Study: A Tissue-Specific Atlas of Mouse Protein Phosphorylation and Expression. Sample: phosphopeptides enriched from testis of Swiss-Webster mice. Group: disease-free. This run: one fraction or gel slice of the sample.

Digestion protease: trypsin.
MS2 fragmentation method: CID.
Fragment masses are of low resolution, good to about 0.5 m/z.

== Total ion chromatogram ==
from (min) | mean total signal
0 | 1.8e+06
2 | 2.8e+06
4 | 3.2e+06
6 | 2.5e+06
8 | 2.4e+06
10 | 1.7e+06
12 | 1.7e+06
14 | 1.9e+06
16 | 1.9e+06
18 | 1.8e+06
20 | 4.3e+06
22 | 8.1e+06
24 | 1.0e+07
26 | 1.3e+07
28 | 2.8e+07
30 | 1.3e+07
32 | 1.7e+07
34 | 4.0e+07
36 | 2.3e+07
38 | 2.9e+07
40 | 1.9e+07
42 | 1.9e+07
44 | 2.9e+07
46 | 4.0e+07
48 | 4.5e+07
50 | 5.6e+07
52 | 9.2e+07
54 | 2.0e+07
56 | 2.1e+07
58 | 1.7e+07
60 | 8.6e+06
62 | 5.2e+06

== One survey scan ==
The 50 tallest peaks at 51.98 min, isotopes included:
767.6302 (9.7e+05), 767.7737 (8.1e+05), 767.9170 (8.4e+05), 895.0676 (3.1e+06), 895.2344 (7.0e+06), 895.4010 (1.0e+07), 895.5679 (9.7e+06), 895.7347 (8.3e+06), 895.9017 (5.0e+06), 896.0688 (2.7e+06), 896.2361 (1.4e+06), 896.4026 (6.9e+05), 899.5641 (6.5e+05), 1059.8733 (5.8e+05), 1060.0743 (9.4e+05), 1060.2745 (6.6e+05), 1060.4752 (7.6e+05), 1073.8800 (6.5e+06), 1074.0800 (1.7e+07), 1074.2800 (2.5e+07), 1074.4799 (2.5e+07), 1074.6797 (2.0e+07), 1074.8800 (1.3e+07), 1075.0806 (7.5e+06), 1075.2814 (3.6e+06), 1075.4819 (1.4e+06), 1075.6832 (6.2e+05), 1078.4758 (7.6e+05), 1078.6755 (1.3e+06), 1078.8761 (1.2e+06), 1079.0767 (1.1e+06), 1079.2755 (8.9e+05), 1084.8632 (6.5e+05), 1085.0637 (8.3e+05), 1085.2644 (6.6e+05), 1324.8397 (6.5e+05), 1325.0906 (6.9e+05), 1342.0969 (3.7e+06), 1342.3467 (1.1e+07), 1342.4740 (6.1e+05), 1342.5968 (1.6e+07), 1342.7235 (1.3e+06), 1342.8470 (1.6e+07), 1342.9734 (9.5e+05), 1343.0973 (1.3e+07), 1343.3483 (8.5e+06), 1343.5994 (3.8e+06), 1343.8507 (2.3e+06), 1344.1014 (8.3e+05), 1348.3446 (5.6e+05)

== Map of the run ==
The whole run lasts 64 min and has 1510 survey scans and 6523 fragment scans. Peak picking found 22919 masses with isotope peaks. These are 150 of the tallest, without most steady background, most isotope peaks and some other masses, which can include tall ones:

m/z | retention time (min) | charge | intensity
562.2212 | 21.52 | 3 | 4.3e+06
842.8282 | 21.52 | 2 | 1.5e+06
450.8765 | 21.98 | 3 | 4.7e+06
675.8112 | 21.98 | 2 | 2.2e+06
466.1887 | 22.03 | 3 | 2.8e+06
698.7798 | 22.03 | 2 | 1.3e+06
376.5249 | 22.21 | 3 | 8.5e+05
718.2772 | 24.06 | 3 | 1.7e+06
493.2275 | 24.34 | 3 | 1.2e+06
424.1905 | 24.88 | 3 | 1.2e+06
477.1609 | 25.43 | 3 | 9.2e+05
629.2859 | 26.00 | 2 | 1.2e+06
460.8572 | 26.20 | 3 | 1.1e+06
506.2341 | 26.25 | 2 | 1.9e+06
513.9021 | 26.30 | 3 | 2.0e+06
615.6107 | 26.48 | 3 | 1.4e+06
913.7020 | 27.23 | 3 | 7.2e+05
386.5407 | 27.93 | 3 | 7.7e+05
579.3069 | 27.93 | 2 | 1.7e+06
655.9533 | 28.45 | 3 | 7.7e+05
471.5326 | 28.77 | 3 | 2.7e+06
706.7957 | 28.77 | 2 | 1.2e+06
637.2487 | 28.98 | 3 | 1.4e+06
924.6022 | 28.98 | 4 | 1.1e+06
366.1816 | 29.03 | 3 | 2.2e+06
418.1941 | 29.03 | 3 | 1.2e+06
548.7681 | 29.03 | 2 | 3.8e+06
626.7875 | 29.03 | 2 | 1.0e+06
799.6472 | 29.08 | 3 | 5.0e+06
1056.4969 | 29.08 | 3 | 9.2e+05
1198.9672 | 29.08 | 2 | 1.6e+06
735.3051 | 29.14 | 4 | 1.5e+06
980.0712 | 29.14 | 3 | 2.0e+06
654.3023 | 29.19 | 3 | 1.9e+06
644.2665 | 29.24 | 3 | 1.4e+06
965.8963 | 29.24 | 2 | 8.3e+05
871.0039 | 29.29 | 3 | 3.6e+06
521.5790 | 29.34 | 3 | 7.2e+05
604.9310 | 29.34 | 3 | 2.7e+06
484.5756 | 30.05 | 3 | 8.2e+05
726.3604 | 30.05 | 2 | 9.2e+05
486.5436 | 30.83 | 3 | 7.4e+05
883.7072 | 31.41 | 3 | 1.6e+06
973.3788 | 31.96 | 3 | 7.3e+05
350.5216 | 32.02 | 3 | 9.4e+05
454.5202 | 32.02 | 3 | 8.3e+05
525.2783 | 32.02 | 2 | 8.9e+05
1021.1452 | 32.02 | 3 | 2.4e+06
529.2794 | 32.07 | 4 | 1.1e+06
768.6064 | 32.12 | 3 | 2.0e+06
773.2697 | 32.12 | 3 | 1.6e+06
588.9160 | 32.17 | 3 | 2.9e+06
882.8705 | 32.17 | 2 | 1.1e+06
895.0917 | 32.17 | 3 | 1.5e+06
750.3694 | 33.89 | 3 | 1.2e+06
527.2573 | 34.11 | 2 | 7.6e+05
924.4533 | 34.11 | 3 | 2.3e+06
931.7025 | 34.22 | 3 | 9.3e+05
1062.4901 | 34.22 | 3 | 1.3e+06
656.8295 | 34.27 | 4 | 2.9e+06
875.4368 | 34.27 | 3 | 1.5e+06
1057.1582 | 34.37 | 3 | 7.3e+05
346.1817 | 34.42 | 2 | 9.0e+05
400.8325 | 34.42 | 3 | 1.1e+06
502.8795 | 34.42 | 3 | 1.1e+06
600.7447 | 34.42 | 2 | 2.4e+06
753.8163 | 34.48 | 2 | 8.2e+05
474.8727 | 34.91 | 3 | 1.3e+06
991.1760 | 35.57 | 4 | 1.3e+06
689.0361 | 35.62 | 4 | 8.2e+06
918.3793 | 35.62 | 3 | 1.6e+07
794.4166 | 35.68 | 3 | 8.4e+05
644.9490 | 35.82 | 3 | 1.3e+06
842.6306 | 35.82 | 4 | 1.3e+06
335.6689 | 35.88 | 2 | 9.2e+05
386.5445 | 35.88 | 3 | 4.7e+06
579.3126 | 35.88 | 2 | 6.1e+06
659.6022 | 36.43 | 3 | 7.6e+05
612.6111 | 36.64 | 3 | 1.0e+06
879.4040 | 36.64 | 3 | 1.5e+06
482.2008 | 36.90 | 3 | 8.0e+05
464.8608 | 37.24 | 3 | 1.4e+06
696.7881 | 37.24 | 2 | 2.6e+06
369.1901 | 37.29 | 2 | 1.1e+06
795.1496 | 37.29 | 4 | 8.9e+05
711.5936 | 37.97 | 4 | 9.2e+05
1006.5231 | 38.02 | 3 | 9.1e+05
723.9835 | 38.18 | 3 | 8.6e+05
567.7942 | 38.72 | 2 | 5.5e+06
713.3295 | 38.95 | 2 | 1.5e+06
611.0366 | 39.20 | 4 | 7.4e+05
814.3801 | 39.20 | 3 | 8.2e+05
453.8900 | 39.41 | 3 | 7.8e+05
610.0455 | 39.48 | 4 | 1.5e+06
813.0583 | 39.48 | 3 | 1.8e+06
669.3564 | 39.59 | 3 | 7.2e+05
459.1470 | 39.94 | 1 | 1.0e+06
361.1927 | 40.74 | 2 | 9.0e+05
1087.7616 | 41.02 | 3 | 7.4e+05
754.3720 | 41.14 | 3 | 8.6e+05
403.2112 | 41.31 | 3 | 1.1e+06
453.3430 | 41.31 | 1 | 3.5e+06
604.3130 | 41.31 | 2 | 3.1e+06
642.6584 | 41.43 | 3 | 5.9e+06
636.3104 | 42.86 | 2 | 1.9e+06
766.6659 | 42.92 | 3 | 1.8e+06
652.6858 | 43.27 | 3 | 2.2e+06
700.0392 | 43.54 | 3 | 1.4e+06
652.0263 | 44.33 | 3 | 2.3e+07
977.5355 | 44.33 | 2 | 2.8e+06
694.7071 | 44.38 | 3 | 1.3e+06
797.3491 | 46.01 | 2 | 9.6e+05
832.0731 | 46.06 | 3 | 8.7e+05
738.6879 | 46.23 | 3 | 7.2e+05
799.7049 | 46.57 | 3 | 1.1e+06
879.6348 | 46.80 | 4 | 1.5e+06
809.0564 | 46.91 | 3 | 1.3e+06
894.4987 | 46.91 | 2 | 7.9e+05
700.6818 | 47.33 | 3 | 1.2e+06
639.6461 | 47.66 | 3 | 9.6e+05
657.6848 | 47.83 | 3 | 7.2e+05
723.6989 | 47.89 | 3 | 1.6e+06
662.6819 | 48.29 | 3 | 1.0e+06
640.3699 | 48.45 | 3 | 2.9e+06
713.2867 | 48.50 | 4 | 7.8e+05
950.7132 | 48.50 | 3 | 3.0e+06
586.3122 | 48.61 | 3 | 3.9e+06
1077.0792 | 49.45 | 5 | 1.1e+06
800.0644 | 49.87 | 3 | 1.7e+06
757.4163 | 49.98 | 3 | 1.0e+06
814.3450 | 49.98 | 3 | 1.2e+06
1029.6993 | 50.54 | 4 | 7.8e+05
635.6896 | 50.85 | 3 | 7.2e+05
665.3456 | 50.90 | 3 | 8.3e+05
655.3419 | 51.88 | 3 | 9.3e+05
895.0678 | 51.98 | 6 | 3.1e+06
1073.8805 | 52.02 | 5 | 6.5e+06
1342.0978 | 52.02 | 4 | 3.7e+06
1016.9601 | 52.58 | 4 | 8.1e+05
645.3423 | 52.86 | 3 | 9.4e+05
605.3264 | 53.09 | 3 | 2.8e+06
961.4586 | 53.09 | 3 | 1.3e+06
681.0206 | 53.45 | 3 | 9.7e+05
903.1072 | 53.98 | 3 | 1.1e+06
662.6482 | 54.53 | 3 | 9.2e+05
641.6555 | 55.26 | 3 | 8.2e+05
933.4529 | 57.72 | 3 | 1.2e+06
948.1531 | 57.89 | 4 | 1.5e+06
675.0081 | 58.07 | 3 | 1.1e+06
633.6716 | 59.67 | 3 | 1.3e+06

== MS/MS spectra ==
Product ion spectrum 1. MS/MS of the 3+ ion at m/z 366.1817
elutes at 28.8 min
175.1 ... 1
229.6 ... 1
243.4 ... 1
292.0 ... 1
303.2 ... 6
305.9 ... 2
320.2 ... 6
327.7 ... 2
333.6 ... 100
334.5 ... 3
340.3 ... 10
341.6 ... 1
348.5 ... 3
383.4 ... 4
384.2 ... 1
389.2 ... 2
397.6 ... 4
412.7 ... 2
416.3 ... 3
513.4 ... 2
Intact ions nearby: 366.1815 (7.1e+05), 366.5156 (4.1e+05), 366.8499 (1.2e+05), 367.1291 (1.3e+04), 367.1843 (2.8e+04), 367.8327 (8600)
Assigned peaks: 416.3 [y3] | 513.4 [y4] | 305.9 [y5 2+] | 320.2 [b2] | 397.6 [b6 2+] | 340.3 [y6-H3PO4 2+] | 412.7 [b7-H3PO4 2+] | 333.6 [precursor-H3PO4 3+]
Candidate peptides: {"RYS[+79.9663]PPIQR": 0.99}
Protein: Serine/arginine repetitive matrix protein 1 (Srrm1, Q52KI8)

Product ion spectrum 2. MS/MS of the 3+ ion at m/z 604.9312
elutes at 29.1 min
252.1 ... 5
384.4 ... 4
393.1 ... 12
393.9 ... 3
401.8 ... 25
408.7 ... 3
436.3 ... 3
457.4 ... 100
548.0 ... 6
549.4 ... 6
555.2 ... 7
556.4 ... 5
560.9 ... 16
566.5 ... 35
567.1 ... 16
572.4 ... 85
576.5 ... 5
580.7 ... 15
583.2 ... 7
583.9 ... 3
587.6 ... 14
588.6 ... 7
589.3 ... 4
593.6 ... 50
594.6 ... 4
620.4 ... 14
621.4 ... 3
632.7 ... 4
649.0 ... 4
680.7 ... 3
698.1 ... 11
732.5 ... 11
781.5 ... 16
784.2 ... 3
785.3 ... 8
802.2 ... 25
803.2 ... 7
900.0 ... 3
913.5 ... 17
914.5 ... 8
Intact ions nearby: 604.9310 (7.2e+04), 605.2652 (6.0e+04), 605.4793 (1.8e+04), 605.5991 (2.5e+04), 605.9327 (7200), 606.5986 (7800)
Assigned peaks: 436.3 [y4] | 549.4 [y5] | 620.4 [y6] | 408.7 [y8 2+] | 913.5 [y9] | 457.4 [y9 2+] | 698.1 [y13 2+] | 781.5 [y14 2+] | 567.1 [y15 3+] | 252.1 [b2] | 632.7 [b11 2+] | 649.0 [y13-H3PO4 2+] | 732.5 [y14-H3PO4 2+] | 802.2 [b7-H3PO4] | 401.8 [b7-H3PO4 2+] | 583.9 [b11-H3PO4 2+] | 572.4 [precursor-H3PO4 3+] | 621.4 [y6 13C] | 803.2 [b7-H3PO4 13C] | 914.5 [y9 13C]
Candidate peptides: {"NHS[+79.9663]GS[+79.9663]RTPPVALSSSR": 0.60, "NHS[+79.9663]GSRT[+79.9663]PPVALSSSR": 0.40}
Protein: Serine/arginine repetitive matrix protein 2 (Srrm2, Q8BTI8)

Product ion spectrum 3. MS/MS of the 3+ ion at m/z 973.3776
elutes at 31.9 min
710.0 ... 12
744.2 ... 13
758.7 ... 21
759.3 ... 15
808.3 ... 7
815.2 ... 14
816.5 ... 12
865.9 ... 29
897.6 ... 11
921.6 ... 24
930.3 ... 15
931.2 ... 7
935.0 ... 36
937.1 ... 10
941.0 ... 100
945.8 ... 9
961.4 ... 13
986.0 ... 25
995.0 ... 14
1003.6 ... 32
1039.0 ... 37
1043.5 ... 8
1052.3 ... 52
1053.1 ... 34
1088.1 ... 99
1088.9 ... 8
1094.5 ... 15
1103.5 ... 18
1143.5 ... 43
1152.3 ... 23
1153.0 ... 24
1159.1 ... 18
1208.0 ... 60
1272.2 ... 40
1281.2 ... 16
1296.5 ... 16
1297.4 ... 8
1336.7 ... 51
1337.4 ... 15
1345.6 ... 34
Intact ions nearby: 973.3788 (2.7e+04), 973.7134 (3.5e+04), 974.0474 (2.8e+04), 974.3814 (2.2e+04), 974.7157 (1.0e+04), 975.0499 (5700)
Assigned peaks: 758.7 [y13 2+] | 808.3 [y14 2+] | 865.9 [y15 2+] | 995.0 [y17 2+] | 1052.3 [y18 2+] | 1088.1 [y19 2+] | 1152.3 [y20 2+] | 1281.2 [y22 2+] | 1345.6 [y23 2+] | 897.6 [y23 3+] | 744.2 [b6] | 815.2 [b7] | 710.0 [y13-H3PO4 2+] | 921.6 [y16-H2O 2+] | 986.0 [y17-H2O 2+] | 1003.6 [y18-H3PO4 2+] | 1043.5 [y18-H2O 2+] | 1039.0 [y19-H3PO4 2+] | 1103.5 [y20-H3PO4 2+] | 1296.5 [y23-H3PO4 2+] | 930.3 [b8 or y16 2+] | 941.0 [precursor-H3PO4 3+]
Candidate peptides: {"VEEEQEADEEDVS[+79.9663]EEEAEDREGASK": 0.75, "VEEEQEADEEDVSEEEAEDREGAS[+79.9663]K": 0.10}
Protein: Thioredoxin-related transmembrane protein 1 (Tmx1, Q8VBT0)

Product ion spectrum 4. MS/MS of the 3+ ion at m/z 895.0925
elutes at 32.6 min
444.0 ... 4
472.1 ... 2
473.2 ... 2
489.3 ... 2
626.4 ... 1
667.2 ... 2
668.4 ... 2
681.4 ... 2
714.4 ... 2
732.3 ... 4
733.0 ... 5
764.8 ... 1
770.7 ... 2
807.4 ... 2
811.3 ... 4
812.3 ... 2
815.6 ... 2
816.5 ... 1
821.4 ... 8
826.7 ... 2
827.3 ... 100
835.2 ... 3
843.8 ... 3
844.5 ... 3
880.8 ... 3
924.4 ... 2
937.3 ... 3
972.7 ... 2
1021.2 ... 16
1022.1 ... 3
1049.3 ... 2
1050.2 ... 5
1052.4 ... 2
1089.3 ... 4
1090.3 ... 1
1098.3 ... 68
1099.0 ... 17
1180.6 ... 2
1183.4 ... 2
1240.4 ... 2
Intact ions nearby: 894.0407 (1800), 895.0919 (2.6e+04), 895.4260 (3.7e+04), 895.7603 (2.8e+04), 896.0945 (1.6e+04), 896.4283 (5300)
Assigned peaks: 667.2 [y7] | 811.3 [y9] | 843.8 [y19 2+] | 1021.2 [y23 2+] | 1098.3 [y25 2+] | 770.7 [y26 3+] | 827.3 [y28 3+] | 937.3 [b21 2+] | 812.3 [y9 13C]
Candidate peptides: {"GFP[+15.9949]GNPGPP[+15.9949]GSP[+15.9949]GAAGHQGAIGSP[+15.9949]GPAGPR": 0.30, "another sequence or form": 0.70}
Protein: Collagen alpha-1(III) chain (Col3a1, P08121), if the peptide is right

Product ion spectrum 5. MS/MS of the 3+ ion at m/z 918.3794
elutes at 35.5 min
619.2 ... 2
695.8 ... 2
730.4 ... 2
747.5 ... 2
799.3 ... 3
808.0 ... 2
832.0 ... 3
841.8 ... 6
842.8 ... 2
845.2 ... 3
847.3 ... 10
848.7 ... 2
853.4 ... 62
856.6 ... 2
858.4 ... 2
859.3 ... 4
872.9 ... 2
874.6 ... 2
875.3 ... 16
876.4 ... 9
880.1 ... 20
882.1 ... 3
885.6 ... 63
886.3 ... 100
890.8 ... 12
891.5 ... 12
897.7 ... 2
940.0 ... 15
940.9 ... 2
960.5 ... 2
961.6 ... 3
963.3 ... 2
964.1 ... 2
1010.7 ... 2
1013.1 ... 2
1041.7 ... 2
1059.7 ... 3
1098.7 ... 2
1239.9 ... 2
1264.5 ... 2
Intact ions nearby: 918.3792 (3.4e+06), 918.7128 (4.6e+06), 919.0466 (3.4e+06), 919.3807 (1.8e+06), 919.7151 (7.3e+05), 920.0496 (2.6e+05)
Assigned peaks: 695.8 [y13 2+] | 808.0 [y15 2+] | 940.0 [y17 2+] | 875.3 [b7] | 890.8 [y17-H3PO4 2+] | 858.4 [b7-NH3] | 847.3 [a7] | 885.6 [precursor-H3PO4 3+] | 876.4 [b7 13C]
Candidate peptides: {"FIDKDQQPS[+79.9663]GS[+79.9663]EGEDDDAEAALKK": 0.90}
Protein: THUMP domain-containing protein 1 (Thumpd1, Q99J36)

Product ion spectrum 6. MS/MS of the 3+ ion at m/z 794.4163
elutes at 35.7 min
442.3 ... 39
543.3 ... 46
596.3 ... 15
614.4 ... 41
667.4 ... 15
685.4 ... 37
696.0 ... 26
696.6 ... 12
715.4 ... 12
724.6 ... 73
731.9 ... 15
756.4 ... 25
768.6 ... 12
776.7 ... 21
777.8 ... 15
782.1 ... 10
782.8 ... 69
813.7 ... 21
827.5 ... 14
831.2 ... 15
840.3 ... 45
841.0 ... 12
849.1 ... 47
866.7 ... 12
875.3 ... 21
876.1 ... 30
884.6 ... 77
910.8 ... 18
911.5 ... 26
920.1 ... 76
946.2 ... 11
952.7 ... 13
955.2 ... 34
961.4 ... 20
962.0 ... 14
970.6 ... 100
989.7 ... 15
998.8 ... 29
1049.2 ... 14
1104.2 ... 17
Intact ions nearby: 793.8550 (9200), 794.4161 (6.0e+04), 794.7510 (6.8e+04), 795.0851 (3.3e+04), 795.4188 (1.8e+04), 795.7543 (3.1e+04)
Assigned peaks: 442.3 [y4] | 543.3 [y5] | 614.4 [y6] | 685.4 [y7] | 756.4 [y8] | 827.5 [y9] | 696.0 [y15 2+] | 724.6 [y16 2+] | 955.2 [y20 2+] | 998.8 [y21 2+] | 1049.2 [y22 2+] | 813.7 [b17 2+] | 849.1 [b18 2+] | 884.6 [b19 2+] | 920.1 [b20 2+] | 970.6 [b21 2+] | 1104.2 [b24 2+] | 596.3 [y6-H2O] | 667.4 [y7-H2O] | 715.4 [y16-H2O 2+] | 989.7 [y21-H2O 2+] | 840.3 [y18 2+ or b18-H2O 2+]
Candidate peptides: {"VANTSTQTMGPRPAAAAAAATPAVR": 0.99}
Protein: Polyadenylate-binding protein 1 (Pabpc1, P29341)

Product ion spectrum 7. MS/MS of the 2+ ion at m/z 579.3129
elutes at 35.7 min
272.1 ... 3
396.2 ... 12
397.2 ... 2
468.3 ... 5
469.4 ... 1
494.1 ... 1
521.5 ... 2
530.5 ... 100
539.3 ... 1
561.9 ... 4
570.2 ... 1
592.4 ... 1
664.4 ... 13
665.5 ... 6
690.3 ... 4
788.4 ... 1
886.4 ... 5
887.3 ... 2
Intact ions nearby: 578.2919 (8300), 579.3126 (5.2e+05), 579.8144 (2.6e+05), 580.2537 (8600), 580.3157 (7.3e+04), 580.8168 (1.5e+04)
Assigned peaks: 272.1 [y2] | 468.3 [y4] | 664.4 [y6] | 494.1 [b4] | 690.3 [b6] | 886.4 [b8] | 396.2 [b4-H3PO4] | 592.4 [b6-H3PO4] | 788.4 [b8-H3PO4] | 530.5 [precursor-H3PO4 2+] | 397.2 [b4-H3PO4 13C] | 469.4 [y4 13C] | 665.5 [y6 13C] | 887.3 [b8 13C]
Candidate peptides: {"GRLS[+79.9663]PVPVPR": 0.90}
Protein: RNA-binding protein Raly (Raly, Q64012)

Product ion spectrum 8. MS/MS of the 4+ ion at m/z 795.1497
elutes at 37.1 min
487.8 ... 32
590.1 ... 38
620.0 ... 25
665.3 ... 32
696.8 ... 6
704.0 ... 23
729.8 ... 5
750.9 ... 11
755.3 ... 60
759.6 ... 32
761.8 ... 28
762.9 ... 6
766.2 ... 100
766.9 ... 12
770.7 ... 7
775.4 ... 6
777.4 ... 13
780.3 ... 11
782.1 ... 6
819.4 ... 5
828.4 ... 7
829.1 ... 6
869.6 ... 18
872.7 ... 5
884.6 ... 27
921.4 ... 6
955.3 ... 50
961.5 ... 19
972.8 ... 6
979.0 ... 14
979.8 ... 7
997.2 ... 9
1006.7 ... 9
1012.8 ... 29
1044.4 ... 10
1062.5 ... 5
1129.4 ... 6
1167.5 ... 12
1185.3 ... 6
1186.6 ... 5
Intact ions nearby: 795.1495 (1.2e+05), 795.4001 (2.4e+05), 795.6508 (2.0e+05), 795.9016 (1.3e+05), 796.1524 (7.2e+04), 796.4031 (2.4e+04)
Assigned peaks: 780.3 [y7] | 487.8 [y9 2+] | 620.0 [y11 2+] | 704.0 [y13 2+] | 590.1 [y16 3+] | 997.2 [y18 2+] | 869.6 [y25 3+] | 955.3 [y27 3+] | 979.0 [y28 3+] | 766.2 [b8] | 1167.5 [b13-H2O] | 696.8 [b15-H2O 2+] | 961.5 [b20-H2O 2+] | 665.3 [y6-H2O or y18 3+] | 884.6 [y16 2+ or b26 3+]
Candidate peptides: {"AATATRPPGPPPAPQPPS[+79.9663]PAPS[+79.9663]PPPRPALAR": 0.85, "another sequence or form": 0.15}
Protein: Proline-rich AKT1 substrate 1 (Akt1s1, Q9D1F4)

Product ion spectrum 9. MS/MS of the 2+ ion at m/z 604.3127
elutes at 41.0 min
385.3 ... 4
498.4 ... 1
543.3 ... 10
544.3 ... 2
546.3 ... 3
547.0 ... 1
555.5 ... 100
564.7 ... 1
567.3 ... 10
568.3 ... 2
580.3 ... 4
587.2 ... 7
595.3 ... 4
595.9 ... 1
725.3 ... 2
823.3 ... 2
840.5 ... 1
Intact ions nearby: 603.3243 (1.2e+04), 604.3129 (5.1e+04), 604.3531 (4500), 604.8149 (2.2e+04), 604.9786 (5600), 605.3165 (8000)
Assigned peaks: 543.3 [y5] | 823.3 [y7] | 385.3 [b3] | 840.5 [y8-H3PO4] | 567.3 [b5-H3PO4] | 555.5 [precursor-H3PO4 2+] | 595.3 [precursor-H2O 2+] | 544.3 [y5 13C] | 568.3 [b5-H3PO4 13C]
Candidate peptides: {"RIDIS[+79.9663]PSALR": 0.85, "another sequence or form": 0.15}
Protein: Bcl-2-associated transcription factor 1 (Bclaf1, Q8K019)

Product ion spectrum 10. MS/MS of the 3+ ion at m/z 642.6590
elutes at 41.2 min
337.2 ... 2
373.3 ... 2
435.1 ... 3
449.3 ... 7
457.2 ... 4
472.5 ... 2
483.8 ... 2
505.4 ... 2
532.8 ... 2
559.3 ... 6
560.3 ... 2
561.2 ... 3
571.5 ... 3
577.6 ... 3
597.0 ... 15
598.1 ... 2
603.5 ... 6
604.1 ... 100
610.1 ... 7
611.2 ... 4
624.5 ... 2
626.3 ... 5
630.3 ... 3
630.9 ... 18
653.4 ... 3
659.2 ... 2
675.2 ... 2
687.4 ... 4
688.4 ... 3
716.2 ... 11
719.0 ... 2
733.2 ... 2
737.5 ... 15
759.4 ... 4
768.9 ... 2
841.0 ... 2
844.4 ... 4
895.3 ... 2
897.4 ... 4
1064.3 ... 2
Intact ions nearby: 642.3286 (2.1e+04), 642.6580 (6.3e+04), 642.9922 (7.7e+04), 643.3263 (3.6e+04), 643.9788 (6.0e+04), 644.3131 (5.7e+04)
Assigned peaks: 373.3 [y3] | 472.5 [y4] | 559.3 [y5] | 687.4 [y6] | 897.4 [y8] | 449.3 [y8 2+] | 597.0 [y10 2+] | 653.4 [y11 2+] | 737.5 [y13 2+] | 483.8 [y9-H3PO4 2+] | 435.1 [b3-H2O] | 604.1 [b5-NH3] | 716.2 [b6-H2O] | 844.4 [b7-H2O] | 571.5 [b10-H3PO4 2+] | 560.3 [y5 13C]
Candidate peptides: {"ERS[+79.9663]PALKS[+79.9663]PLQSVVVR": 0.99}
Protein: Thyroid hormone receptor-associated protein 3 (Thrap3, Q569Z6)

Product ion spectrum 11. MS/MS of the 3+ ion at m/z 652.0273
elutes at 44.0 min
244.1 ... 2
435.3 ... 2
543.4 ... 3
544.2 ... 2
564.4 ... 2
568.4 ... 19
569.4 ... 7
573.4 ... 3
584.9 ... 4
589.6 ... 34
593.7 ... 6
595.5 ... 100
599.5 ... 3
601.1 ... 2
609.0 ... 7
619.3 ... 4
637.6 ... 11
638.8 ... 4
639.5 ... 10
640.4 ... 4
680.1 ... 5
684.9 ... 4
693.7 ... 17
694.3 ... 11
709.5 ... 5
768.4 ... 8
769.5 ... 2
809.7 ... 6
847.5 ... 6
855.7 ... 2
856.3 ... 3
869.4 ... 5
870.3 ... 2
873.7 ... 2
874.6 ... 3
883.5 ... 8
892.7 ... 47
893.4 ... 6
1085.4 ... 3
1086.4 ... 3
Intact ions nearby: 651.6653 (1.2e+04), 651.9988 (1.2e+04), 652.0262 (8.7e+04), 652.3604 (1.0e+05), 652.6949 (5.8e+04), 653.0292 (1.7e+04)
Assigned peaks: 244.1 [y2] | 568.4 [y5] | 639.5 [y6] | 768.4 [y7] | 869.4 [y8] | 435.3 [y8 2+] | 892.7 [y16 2+] | 595.5 [y16 3+] | 1085.4 [b10] | 543.4 [b10 2+] | 593.7 [b11 2+] | 693.7 [b13 2+] | 637.6 [y12-H2O 2+] | 569.4 [y5 13C] | 640.4 [y6 13C] | 769.5 [y7 13C] | 870.3 [y8 13C] | 1086.4 [b10 13C]
Candidate peptides: {"VAPEEHPVLLTEAPLNPK": 0.65, "VAPDEHPILLTEAPLNPK": 0.20}
Protein: Actin, cytoplasmic 2 (Actg1, P63260) (or a close relative), if the peptide is right

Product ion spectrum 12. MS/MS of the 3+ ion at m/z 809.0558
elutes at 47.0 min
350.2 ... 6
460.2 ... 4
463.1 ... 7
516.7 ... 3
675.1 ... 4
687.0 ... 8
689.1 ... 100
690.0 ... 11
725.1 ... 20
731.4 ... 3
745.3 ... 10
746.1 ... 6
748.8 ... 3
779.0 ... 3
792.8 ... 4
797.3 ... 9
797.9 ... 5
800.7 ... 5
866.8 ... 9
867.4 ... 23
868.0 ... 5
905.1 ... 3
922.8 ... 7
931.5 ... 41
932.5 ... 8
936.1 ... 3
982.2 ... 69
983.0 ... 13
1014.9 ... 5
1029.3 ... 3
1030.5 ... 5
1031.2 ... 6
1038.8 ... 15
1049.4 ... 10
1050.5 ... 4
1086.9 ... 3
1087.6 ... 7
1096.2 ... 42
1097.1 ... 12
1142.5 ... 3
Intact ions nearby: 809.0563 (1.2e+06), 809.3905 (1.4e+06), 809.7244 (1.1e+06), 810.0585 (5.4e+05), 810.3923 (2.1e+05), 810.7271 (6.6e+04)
Assigned peaks: 460.2 [y4] | 516.7 [y9 2+] | 689.1 [y12 2+] | 745.3 [y13 2+] | 867.4 [y15 2+] | 931.5 [y16 2+] | 982.2 [y17 2+] | 1038.8 [y18 2+] | 1096.2 [y19 2+] | 350.2 [b3] | 463.1 [b4] | 1049.4 [b9] | 1086.9 [y19-H2O 2+] | 725.1 [y19-H2O 3+] | 1050.5 [b9 13C]
Candidate peptides: {"YADLTEDQLPSC[+57.0215]ESLKDTIAR": 0.90}
Protein: Phosphoglycerate mutase 1 (Pgam1, Q9DBJ1)

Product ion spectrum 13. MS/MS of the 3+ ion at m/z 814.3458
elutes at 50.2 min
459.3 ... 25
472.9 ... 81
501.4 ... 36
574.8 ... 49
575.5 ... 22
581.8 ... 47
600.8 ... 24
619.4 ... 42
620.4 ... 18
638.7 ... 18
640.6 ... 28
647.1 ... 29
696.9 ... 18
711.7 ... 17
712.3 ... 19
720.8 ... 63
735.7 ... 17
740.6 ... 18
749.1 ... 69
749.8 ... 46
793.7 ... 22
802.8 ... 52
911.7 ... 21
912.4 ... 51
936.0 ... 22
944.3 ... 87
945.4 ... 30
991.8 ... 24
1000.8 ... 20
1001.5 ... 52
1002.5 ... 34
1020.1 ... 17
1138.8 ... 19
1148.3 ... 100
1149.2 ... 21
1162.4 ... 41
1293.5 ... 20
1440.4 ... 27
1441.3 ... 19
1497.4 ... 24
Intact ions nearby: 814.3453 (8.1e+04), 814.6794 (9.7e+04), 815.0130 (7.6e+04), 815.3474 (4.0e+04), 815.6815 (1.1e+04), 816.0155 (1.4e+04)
Assigned peaks: 459.3 [y5] | 619.4 [y6] | 944.3 [y9] | 472.9 [y9 2+] | 1001.5 [y10] | 501.4 [y10 2+] | 574.8 [y11 2+] | 640.6 [y12 2+] | 696.9 [y13 2+] | 1000.8 [y18 2+] | 1162.4 [b10] | 581.8 [b10 2+] | 1293.5 [b11] | 647.1 [b11 2+] | 1440.4 [b12] | 720.8 [b12 2+] | 1497.4 [b13] | 749.1 [b13 2+] | 912.4 [b16 2+] | 711.7 [b12-H2O 2+] | 1138.8 [b21-H2O 2+] | 638.7 [b11-NH3 2+ or b11-H2O 2+] | 991.8 [b17 2+ or y18-H2O 2+] | 1148.3 [y11 or b21 2+] | 620.4 [y6 13C] | 945.4 [y9 13C] | 1002.5 [y10 13C] | 1441.3 [b12 13C]
Candidate peptides: {"DMHGDSEYNIMFGPDIC[+57.0215]GPGTK": 0.90}
Protein: Calreticulin (Calr, P14211)

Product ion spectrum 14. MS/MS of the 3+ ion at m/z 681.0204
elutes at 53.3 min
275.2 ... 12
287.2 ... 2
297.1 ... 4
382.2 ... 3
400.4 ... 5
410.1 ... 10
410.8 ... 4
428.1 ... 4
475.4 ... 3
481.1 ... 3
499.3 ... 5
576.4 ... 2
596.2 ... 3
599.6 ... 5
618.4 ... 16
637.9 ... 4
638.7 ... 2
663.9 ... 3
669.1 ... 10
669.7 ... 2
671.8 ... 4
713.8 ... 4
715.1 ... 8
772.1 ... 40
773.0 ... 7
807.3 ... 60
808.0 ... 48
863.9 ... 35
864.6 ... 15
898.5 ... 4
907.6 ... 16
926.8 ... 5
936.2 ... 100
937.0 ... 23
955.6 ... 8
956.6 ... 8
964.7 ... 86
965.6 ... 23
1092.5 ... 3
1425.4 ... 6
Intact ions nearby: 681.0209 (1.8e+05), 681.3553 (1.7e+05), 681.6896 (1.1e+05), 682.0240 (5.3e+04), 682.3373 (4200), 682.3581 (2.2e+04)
Assigned peaks: 275.2 [y2] | 382.2 [y6 2+] | 410.8 [y7 2+] | 475.4 [y8 2+] | 772.1 [y13 2+] | 807.3 [y14 2+] | 863.9 [y15 2+] | 907.6 [y16 2+] | 936.2 [y17 2+] | 964.7 [y18 2+] | 428.1 [b5] | 499.3 [b6] | 1092.5 [b11] | 898.5 [y16-H2O 2+] | 618.4 [y17-H2O 3+] | 955.6 [y18-H2O 2+] | 297.1 [b4-H2O] | 410.1 [b5-H2O] | 287.2 [a4] | 400.4 [a5]
Candidate peptides: {"LGGSLADSYLDEGFLLDKK": 0.99}
Protein: T-complex protein 1 subunit beta (Cct2, P80314)

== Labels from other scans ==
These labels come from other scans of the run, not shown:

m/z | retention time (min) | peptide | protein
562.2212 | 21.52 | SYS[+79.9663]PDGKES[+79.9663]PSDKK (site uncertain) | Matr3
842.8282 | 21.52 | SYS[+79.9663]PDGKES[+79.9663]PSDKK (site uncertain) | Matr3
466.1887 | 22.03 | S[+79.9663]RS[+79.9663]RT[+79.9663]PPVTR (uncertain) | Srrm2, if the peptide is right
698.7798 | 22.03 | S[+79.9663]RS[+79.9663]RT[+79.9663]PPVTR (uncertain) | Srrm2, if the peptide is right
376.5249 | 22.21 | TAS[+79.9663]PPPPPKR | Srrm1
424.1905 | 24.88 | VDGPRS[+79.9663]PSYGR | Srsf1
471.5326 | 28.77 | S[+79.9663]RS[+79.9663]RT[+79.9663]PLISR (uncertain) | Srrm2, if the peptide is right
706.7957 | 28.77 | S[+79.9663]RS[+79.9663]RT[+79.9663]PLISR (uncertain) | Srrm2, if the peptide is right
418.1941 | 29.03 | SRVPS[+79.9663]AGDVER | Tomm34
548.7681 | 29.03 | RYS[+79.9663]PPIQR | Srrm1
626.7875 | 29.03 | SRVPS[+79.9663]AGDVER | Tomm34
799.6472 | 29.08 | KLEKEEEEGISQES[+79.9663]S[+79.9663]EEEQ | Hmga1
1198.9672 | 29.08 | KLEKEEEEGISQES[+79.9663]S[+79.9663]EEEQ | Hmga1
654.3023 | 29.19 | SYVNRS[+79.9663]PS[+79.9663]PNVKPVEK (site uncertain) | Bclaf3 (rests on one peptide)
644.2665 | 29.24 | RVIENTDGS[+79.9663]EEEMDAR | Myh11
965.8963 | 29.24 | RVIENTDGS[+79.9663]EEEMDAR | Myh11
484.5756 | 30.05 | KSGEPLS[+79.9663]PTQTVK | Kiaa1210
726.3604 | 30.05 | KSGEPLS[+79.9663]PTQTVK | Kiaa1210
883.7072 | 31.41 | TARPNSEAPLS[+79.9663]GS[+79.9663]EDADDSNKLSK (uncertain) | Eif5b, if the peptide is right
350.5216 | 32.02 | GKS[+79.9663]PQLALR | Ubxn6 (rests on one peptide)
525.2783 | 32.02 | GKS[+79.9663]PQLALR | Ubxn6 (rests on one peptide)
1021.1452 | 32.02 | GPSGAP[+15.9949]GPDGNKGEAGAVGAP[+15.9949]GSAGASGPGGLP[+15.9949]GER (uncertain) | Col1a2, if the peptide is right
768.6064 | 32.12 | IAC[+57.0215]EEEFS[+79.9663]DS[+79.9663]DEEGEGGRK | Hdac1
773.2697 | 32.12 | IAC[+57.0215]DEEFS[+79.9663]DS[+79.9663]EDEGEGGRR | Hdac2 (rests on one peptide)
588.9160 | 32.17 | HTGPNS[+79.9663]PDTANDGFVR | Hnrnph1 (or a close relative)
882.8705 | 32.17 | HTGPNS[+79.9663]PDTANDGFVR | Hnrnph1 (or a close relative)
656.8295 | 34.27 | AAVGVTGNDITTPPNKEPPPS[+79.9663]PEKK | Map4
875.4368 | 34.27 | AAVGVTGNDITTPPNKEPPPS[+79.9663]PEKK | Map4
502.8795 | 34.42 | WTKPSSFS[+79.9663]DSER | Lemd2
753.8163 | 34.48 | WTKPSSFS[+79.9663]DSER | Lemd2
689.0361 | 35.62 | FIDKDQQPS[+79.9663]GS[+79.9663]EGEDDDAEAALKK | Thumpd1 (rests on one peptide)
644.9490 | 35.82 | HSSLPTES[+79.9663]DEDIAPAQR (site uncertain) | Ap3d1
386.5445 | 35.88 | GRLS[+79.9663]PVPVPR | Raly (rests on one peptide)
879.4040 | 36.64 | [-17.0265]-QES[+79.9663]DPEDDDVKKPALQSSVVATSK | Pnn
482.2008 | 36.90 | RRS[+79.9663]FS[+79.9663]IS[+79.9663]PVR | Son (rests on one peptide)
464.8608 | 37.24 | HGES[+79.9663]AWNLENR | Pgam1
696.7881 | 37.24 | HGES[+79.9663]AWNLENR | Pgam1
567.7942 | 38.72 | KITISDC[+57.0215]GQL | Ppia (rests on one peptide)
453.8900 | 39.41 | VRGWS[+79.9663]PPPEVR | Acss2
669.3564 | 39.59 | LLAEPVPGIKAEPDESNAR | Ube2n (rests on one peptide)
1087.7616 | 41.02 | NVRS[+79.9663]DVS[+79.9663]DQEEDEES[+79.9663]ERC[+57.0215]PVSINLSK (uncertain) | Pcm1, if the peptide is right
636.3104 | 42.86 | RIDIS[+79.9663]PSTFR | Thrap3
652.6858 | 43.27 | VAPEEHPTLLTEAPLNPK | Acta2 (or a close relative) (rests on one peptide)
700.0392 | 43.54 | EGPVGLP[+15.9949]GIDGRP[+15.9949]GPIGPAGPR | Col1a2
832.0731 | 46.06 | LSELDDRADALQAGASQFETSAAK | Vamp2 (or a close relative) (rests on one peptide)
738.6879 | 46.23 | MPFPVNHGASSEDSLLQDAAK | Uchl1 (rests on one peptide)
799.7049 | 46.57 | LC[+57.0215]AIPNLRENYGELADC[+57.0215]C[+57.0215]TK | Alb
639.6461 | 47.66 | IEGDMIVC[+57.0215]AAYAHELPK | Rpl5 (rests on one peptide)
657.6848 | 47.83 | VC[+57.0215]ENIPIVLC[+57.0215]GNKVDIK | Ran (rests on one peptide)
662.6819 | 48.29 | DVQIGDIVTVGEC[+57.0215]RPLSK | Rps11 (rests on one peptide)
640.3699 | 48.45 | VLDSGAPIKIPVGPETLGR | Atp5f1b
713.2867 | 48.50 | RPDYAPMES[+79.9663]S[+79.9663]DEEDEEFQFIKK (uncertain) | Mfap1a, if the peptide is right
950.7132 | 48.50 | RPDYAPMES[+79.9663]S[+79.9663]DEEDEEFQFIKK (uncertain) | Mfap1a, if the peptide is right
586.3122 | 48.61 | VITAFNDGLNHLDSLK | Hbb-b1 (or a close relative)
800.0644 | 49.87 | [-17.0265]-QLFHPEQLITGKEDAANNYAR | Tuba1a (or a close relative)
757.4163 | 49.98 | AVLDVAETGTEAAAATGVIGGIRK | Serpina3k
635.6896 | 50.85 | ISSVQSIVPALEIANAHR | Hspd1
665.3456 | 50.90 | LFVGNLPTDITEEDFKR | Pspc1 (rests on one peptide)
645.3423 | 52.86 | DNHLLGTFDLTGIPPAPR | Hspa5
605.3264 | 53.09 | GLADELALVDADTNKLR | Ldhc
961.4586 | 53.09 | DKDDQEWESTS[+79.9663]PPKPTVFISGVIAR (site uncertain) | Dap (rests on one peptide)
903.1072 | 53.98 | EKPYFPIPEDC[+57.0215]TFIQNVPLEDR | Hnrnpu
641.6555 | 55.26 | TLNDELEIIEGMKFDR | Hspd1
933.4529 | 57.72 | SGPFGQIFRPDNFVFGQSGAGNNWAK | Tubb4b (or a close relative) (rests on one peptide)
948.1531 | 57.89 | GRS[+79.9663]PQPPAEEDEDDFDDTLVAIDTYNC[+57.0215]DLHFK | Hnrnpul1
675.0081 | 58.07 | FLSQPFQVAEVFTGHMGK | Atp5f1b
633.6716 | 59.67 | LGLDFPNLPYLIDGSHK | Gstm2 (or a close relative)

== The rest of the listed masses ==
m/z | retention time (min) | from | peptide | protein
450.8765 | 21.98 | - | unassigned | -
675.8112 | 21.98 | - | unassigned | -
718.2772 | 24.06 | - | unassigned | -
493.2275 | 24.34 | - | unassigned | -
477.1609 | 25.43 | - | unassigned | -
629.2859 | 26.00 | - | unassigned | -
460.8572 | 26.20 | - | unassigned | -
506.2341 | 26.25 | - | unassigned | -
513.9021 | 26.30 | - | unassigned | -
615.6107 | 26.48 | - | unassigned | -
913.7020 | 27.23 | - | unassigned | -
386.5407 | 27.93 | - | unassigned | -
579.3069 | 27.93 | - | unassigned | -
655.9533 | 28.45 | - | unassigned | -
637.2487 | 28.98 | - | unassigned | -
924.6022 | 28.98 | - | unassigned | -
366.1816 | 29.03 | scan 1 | RYS[+79.9663]PPIQR | Srrm1
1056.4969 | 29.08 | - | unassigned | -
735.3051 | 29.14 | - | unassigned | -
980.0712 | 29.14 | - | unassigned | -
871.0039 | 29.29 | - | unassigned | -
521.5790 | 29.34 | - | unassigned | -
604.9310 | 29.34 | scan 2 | NHS[+79.9663]GS[+79.9663]RTPPVALSSSR (site uncertain) | Srrm2
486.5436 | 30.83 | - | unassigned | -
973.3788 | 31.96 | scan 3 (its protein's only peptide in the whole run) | VEEEQEADEEDVS[+79.9663]EEEAEDREGASK (site uncertain) | Tmx1 (rests on one peptide)
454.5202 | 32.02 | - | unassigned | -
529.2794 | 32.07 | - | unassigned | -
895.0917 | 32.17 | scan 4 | GFP[+15.9949]GNPGPP[+15.9949]GSP[+15.9949]GAAGHQGAIGSP[+15.9949]GPAGPR (only a guess) | Col3a1, if the peptide is right
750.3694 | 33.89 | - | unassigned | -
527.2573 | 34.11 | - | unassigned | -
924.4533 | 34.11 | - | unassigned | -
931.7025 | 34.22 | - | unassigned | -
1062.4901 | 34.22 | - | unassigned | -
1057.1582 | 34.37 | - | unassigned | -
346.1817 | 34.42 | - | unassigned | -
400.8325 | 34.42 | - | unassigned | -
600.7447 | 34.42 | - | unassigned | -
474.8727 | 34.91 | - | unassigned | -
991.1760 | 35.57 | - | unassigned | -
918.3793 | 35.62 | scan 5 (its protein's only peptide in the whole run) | FIDKDQQPS[+79.9663]GS[+79.9663]EGEDDDAEAALKK | Thumpd1 (rests on one peptide)
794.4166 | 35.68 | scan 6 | VANTSTQTMGPRPAAAAAAATPAVR | Pabpc1
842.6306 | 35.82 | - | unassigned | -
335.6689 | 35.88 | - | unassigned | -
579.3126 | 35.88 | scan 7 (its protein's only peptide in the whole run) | GRLS[+79.9663]PVPVPR | Raly (rests on one peptide)
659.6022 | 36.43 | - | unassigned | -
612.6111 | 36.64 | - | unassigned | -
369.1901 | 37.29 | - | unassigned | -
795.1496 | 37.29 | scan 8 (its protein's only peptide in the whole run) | AATATRPPGPPPAPQPPS[+79.9663]PAPS[+79.9663]PPPRPALAR | Akt1s1 (rests on one peptide)
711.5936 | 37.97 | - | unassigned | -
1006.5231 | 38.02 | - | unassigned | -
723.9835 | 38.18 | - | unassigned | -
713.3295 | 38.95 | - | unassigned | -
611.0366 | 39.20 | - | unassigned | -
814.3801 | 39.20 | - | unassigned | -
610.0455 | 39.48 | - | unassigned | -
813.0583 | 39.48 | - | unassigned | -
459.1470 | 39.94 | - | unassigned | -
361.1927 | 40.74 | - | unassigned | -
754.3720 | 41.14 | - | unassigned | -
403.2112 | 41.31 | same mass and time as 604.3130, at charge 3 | RIDIS[+79.9663]PSALR | Bclaf1
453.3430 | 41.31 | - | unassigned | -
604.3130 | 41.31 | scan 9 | RIDIS[+79.9663]PSALR | Bclaf1
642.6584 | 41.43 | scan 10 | ERS[+79.9663]PALKS[+79.9663]PLQSVVVR | Thrap3
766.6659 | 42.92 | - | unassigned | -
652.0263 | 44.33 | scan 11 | VAPEEHPVLLTEAPLNPK (uncertain) | Actg1 (or a close relative), if the peptide is right
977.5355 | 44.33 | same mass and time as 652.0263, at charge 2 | VAPEEHPVLLTEAPLNPK (uncertain) | Actg1 (or a close relative), if the peptide is right
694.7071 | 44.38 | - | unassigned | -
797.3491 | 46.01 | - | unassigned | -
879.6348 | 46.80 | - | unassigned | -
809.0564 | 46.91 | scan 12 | YADLTEDQLPSC[+57.0215]ESLKDTIAR | Pgam1
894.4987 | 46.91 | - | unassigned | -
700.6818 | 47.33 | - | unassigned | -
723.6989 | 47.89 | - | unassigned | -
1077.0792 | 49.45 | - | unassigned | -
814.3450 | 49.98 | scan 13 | DMHGDSEYNIMFGPDIC[+57.0215]GPGTK | Calr
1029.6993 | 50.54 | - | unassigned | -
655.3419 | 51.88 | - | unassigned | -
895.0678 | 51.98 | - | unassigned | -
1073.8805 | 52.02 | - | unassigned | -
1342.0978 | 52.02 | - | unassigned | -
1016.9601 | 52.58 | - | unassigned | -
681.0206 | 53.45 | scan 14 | LGGSLADSYLDEGFLLDKK | Cct2
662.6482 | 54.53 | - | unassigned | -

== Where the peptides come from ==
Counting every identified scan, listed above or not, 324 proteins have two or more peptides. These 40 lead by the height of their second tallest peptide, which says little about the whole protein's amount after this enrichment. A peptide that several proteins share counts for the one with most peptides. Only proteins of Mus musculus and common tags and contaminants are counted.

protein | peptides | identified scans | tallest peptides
Serine/arginine repetitive matrix protein 1 (Srrm1, Q52KI8) | 11 | 27 | 3.8e+06 2.9e+06 8.5e+05
Serine/arginine repetitive matrix protein 2 (Srrm2, Q8BTI8) | 22 | 54 | 2.7e+06 2.7e+06 1.7e+06
Collagen alpha-2(I) chain (Col1a2, Q01149) | 3 | 4 | 2.4e+06 2.3e+06 1.4e+06
Thyroid hormone receptor-associated protein 3 (Thrap3, Q569Z6) | 4 | 8 | 5.9e+06 1.9e+06 2.1e+05
Collagen alpha-1(III) chain (Col3a1, P08121) | 5 | 9 | 1.5e+06 1.3e+06 4.1e+05
Phosphoglycerate mutase 1 (Pgam1, Q9DBJ1) | 3 | 7 | 1.4e+06 1.3e+06 2.2e+04
Endoplasmin (Hsp90b1, P08113) | 3 | 4 | 1.6e+06 1.3e+06 3.8e+04
Calreticulin (Calr, P14211) | 2 | 10 | 1.2e+06 1.1e+06
ATP synthase F(1) complex catalytic subunit beta, mitochondrial (Atp5f1b, P56480) | 4 | 7 | 2.9e+06 1.1e+06 9600
LEM domain-containing protein 2 (Lemd2, Q6DVA0) | 2 | 4 | 1.7e+06 1.1e+06
Bcl-2-associated transcription factor 1 (Bclaf1, Q8K019) | 9 | 14 | 3.1e+06 8.9e+05 2.7e+05
60 kDa heat shock protein, mitochondrial (Hspd1, P63038) | 5 | 11 | 8.2e+05 7.2e+05 3.6e+05
PC4 and SFRS1-interacting protein (Psip1, Q99JF8) | 4 | 10 | 3.6e+06 7.2e+05 4.4e+04
Endoplasmic reticulum chaperone BiP (Hspa5, P20029) | 4 | 11 | 9.4e+05 6.0e+05 4.8e+05
Albumin (Alb, P07724) | 12 | 20 | 1.1e+06 5.8e+05 3.3e+05
Serine protease inhibitor A3K (Serpina3k, P07759) | 4 | 8 | 1.0e+06 5.5e+05 4.0e+05
T-complex protein 1 subunit beta (Cct2, P80314) | 3 | 5 | 9.7e+05 5.3e+05 2.7e+04
Pericentriolar material 1 protein (Pcm1, Q9R0L6) | 8 | 12 | 7.4e+05 5.0e+05 2.5e+05
Alpha-2-HS-glycoprotein (Ahsg, P29699) | 2 | 10 | 6.1e+05 4.6e+05
Elongation factor 1-beta (Eef1b, O70251) | 3 | 7 | 7.6e+05 4.4e+05 4.9e+04
L-lactate dehydrogenase C chain (Ldhc, P00342) | 3 | 6 | 2.8e+06 4.3e+05 8.3e+04
Heat shock-related 70 kDa protein 2 (Hspa2, P17156) | 2 | 2 | 5.6e+05 4.1e+05
Ataxin-2-like protein (Atxn2l, Q7TQH0) | 3 | 5 | 4.6e+05 3.7e+05 8.8e+04
Hypoxia up-regulated protein 1 (Hyou1, Q9JKR6) | 3 | 4 | 5.7e+05 3.3e+05 2.5e+05
Acyl-CoA-binding protein (Dbi, P31786) | 2 | 4 | 9.2e+05 3.1e+05
Guanidinoacetate N-methyltransferase (Gamt, O35969) | 2 | 3 | 5.9e+05 3.1e+05
Heat shock cognate 71 kDa protein (Hspa8, P63017) | 5 | 5 | 8.0e+06 3.0e+05 2.3e+05
Ubiquitin-conjugating enzyme E2 L3 (Ube2l3, P68037) | 3 | 5 | 3.4e+05 3.0e+05 8.5e+04
Stress-70 protein, mitochondrial (Hspa9, P38647) | 4 | 5 | 3.4e+05 2.9e+05 1.2e+05
Pinin (Pnn, O35691) | 3 | 5 | 1.5e+06 2.6e+05 4.6e+04
Microtubule-associated protein 4 (Map4, P27546) | 2 | 4 | 2.9e+06 2.5e+05
Collagen alpha-3(VI) chain (Col6a3, E9PWQ3) | 5 | 6 | 2.5e+05 2.4e+05 2.2e+05
Spectrin alpha chain, non-erythrocytic 1 (Sptan1, P16546) | 4 | 6 | 7.1e+05 2.2e+05 1.5e+05
Transketolase (Tkt, P40142) | 2 | 2 | 2.7e+05 2.1e+05
Mediator of DNA damage checkpoint protein 1 (Mdc1, Q5PSV9) | 3 | 13 | 5.0e+05 2.0e+05 2.5e+04
Cullin-associated NEDD8-dissociated protein 1 (Cand1, Q6ZQ38) | 2 | 2 | 2.3e+05 2.0e+05
Testicular spindle-associated protein SHCBP1L (Shcbp1l, Q3TTP0) | 2 | 3 | 6.2e+05 1.9e+05
Transitional endoplasmic reticulum ATPase (Vcp, Q01853) | 3 | 6 | 3.0e+05 1.8e+05 7900
Polyadenylate-binding protein 1 (Pabpc1, P29341) | 2 | 4 | 8.4e+05 1.8e+05
Histone deacetylase 1 (Hdac1, O09106) | 3 | 6 | 2.0e+06 1.7e+05 1.8e+04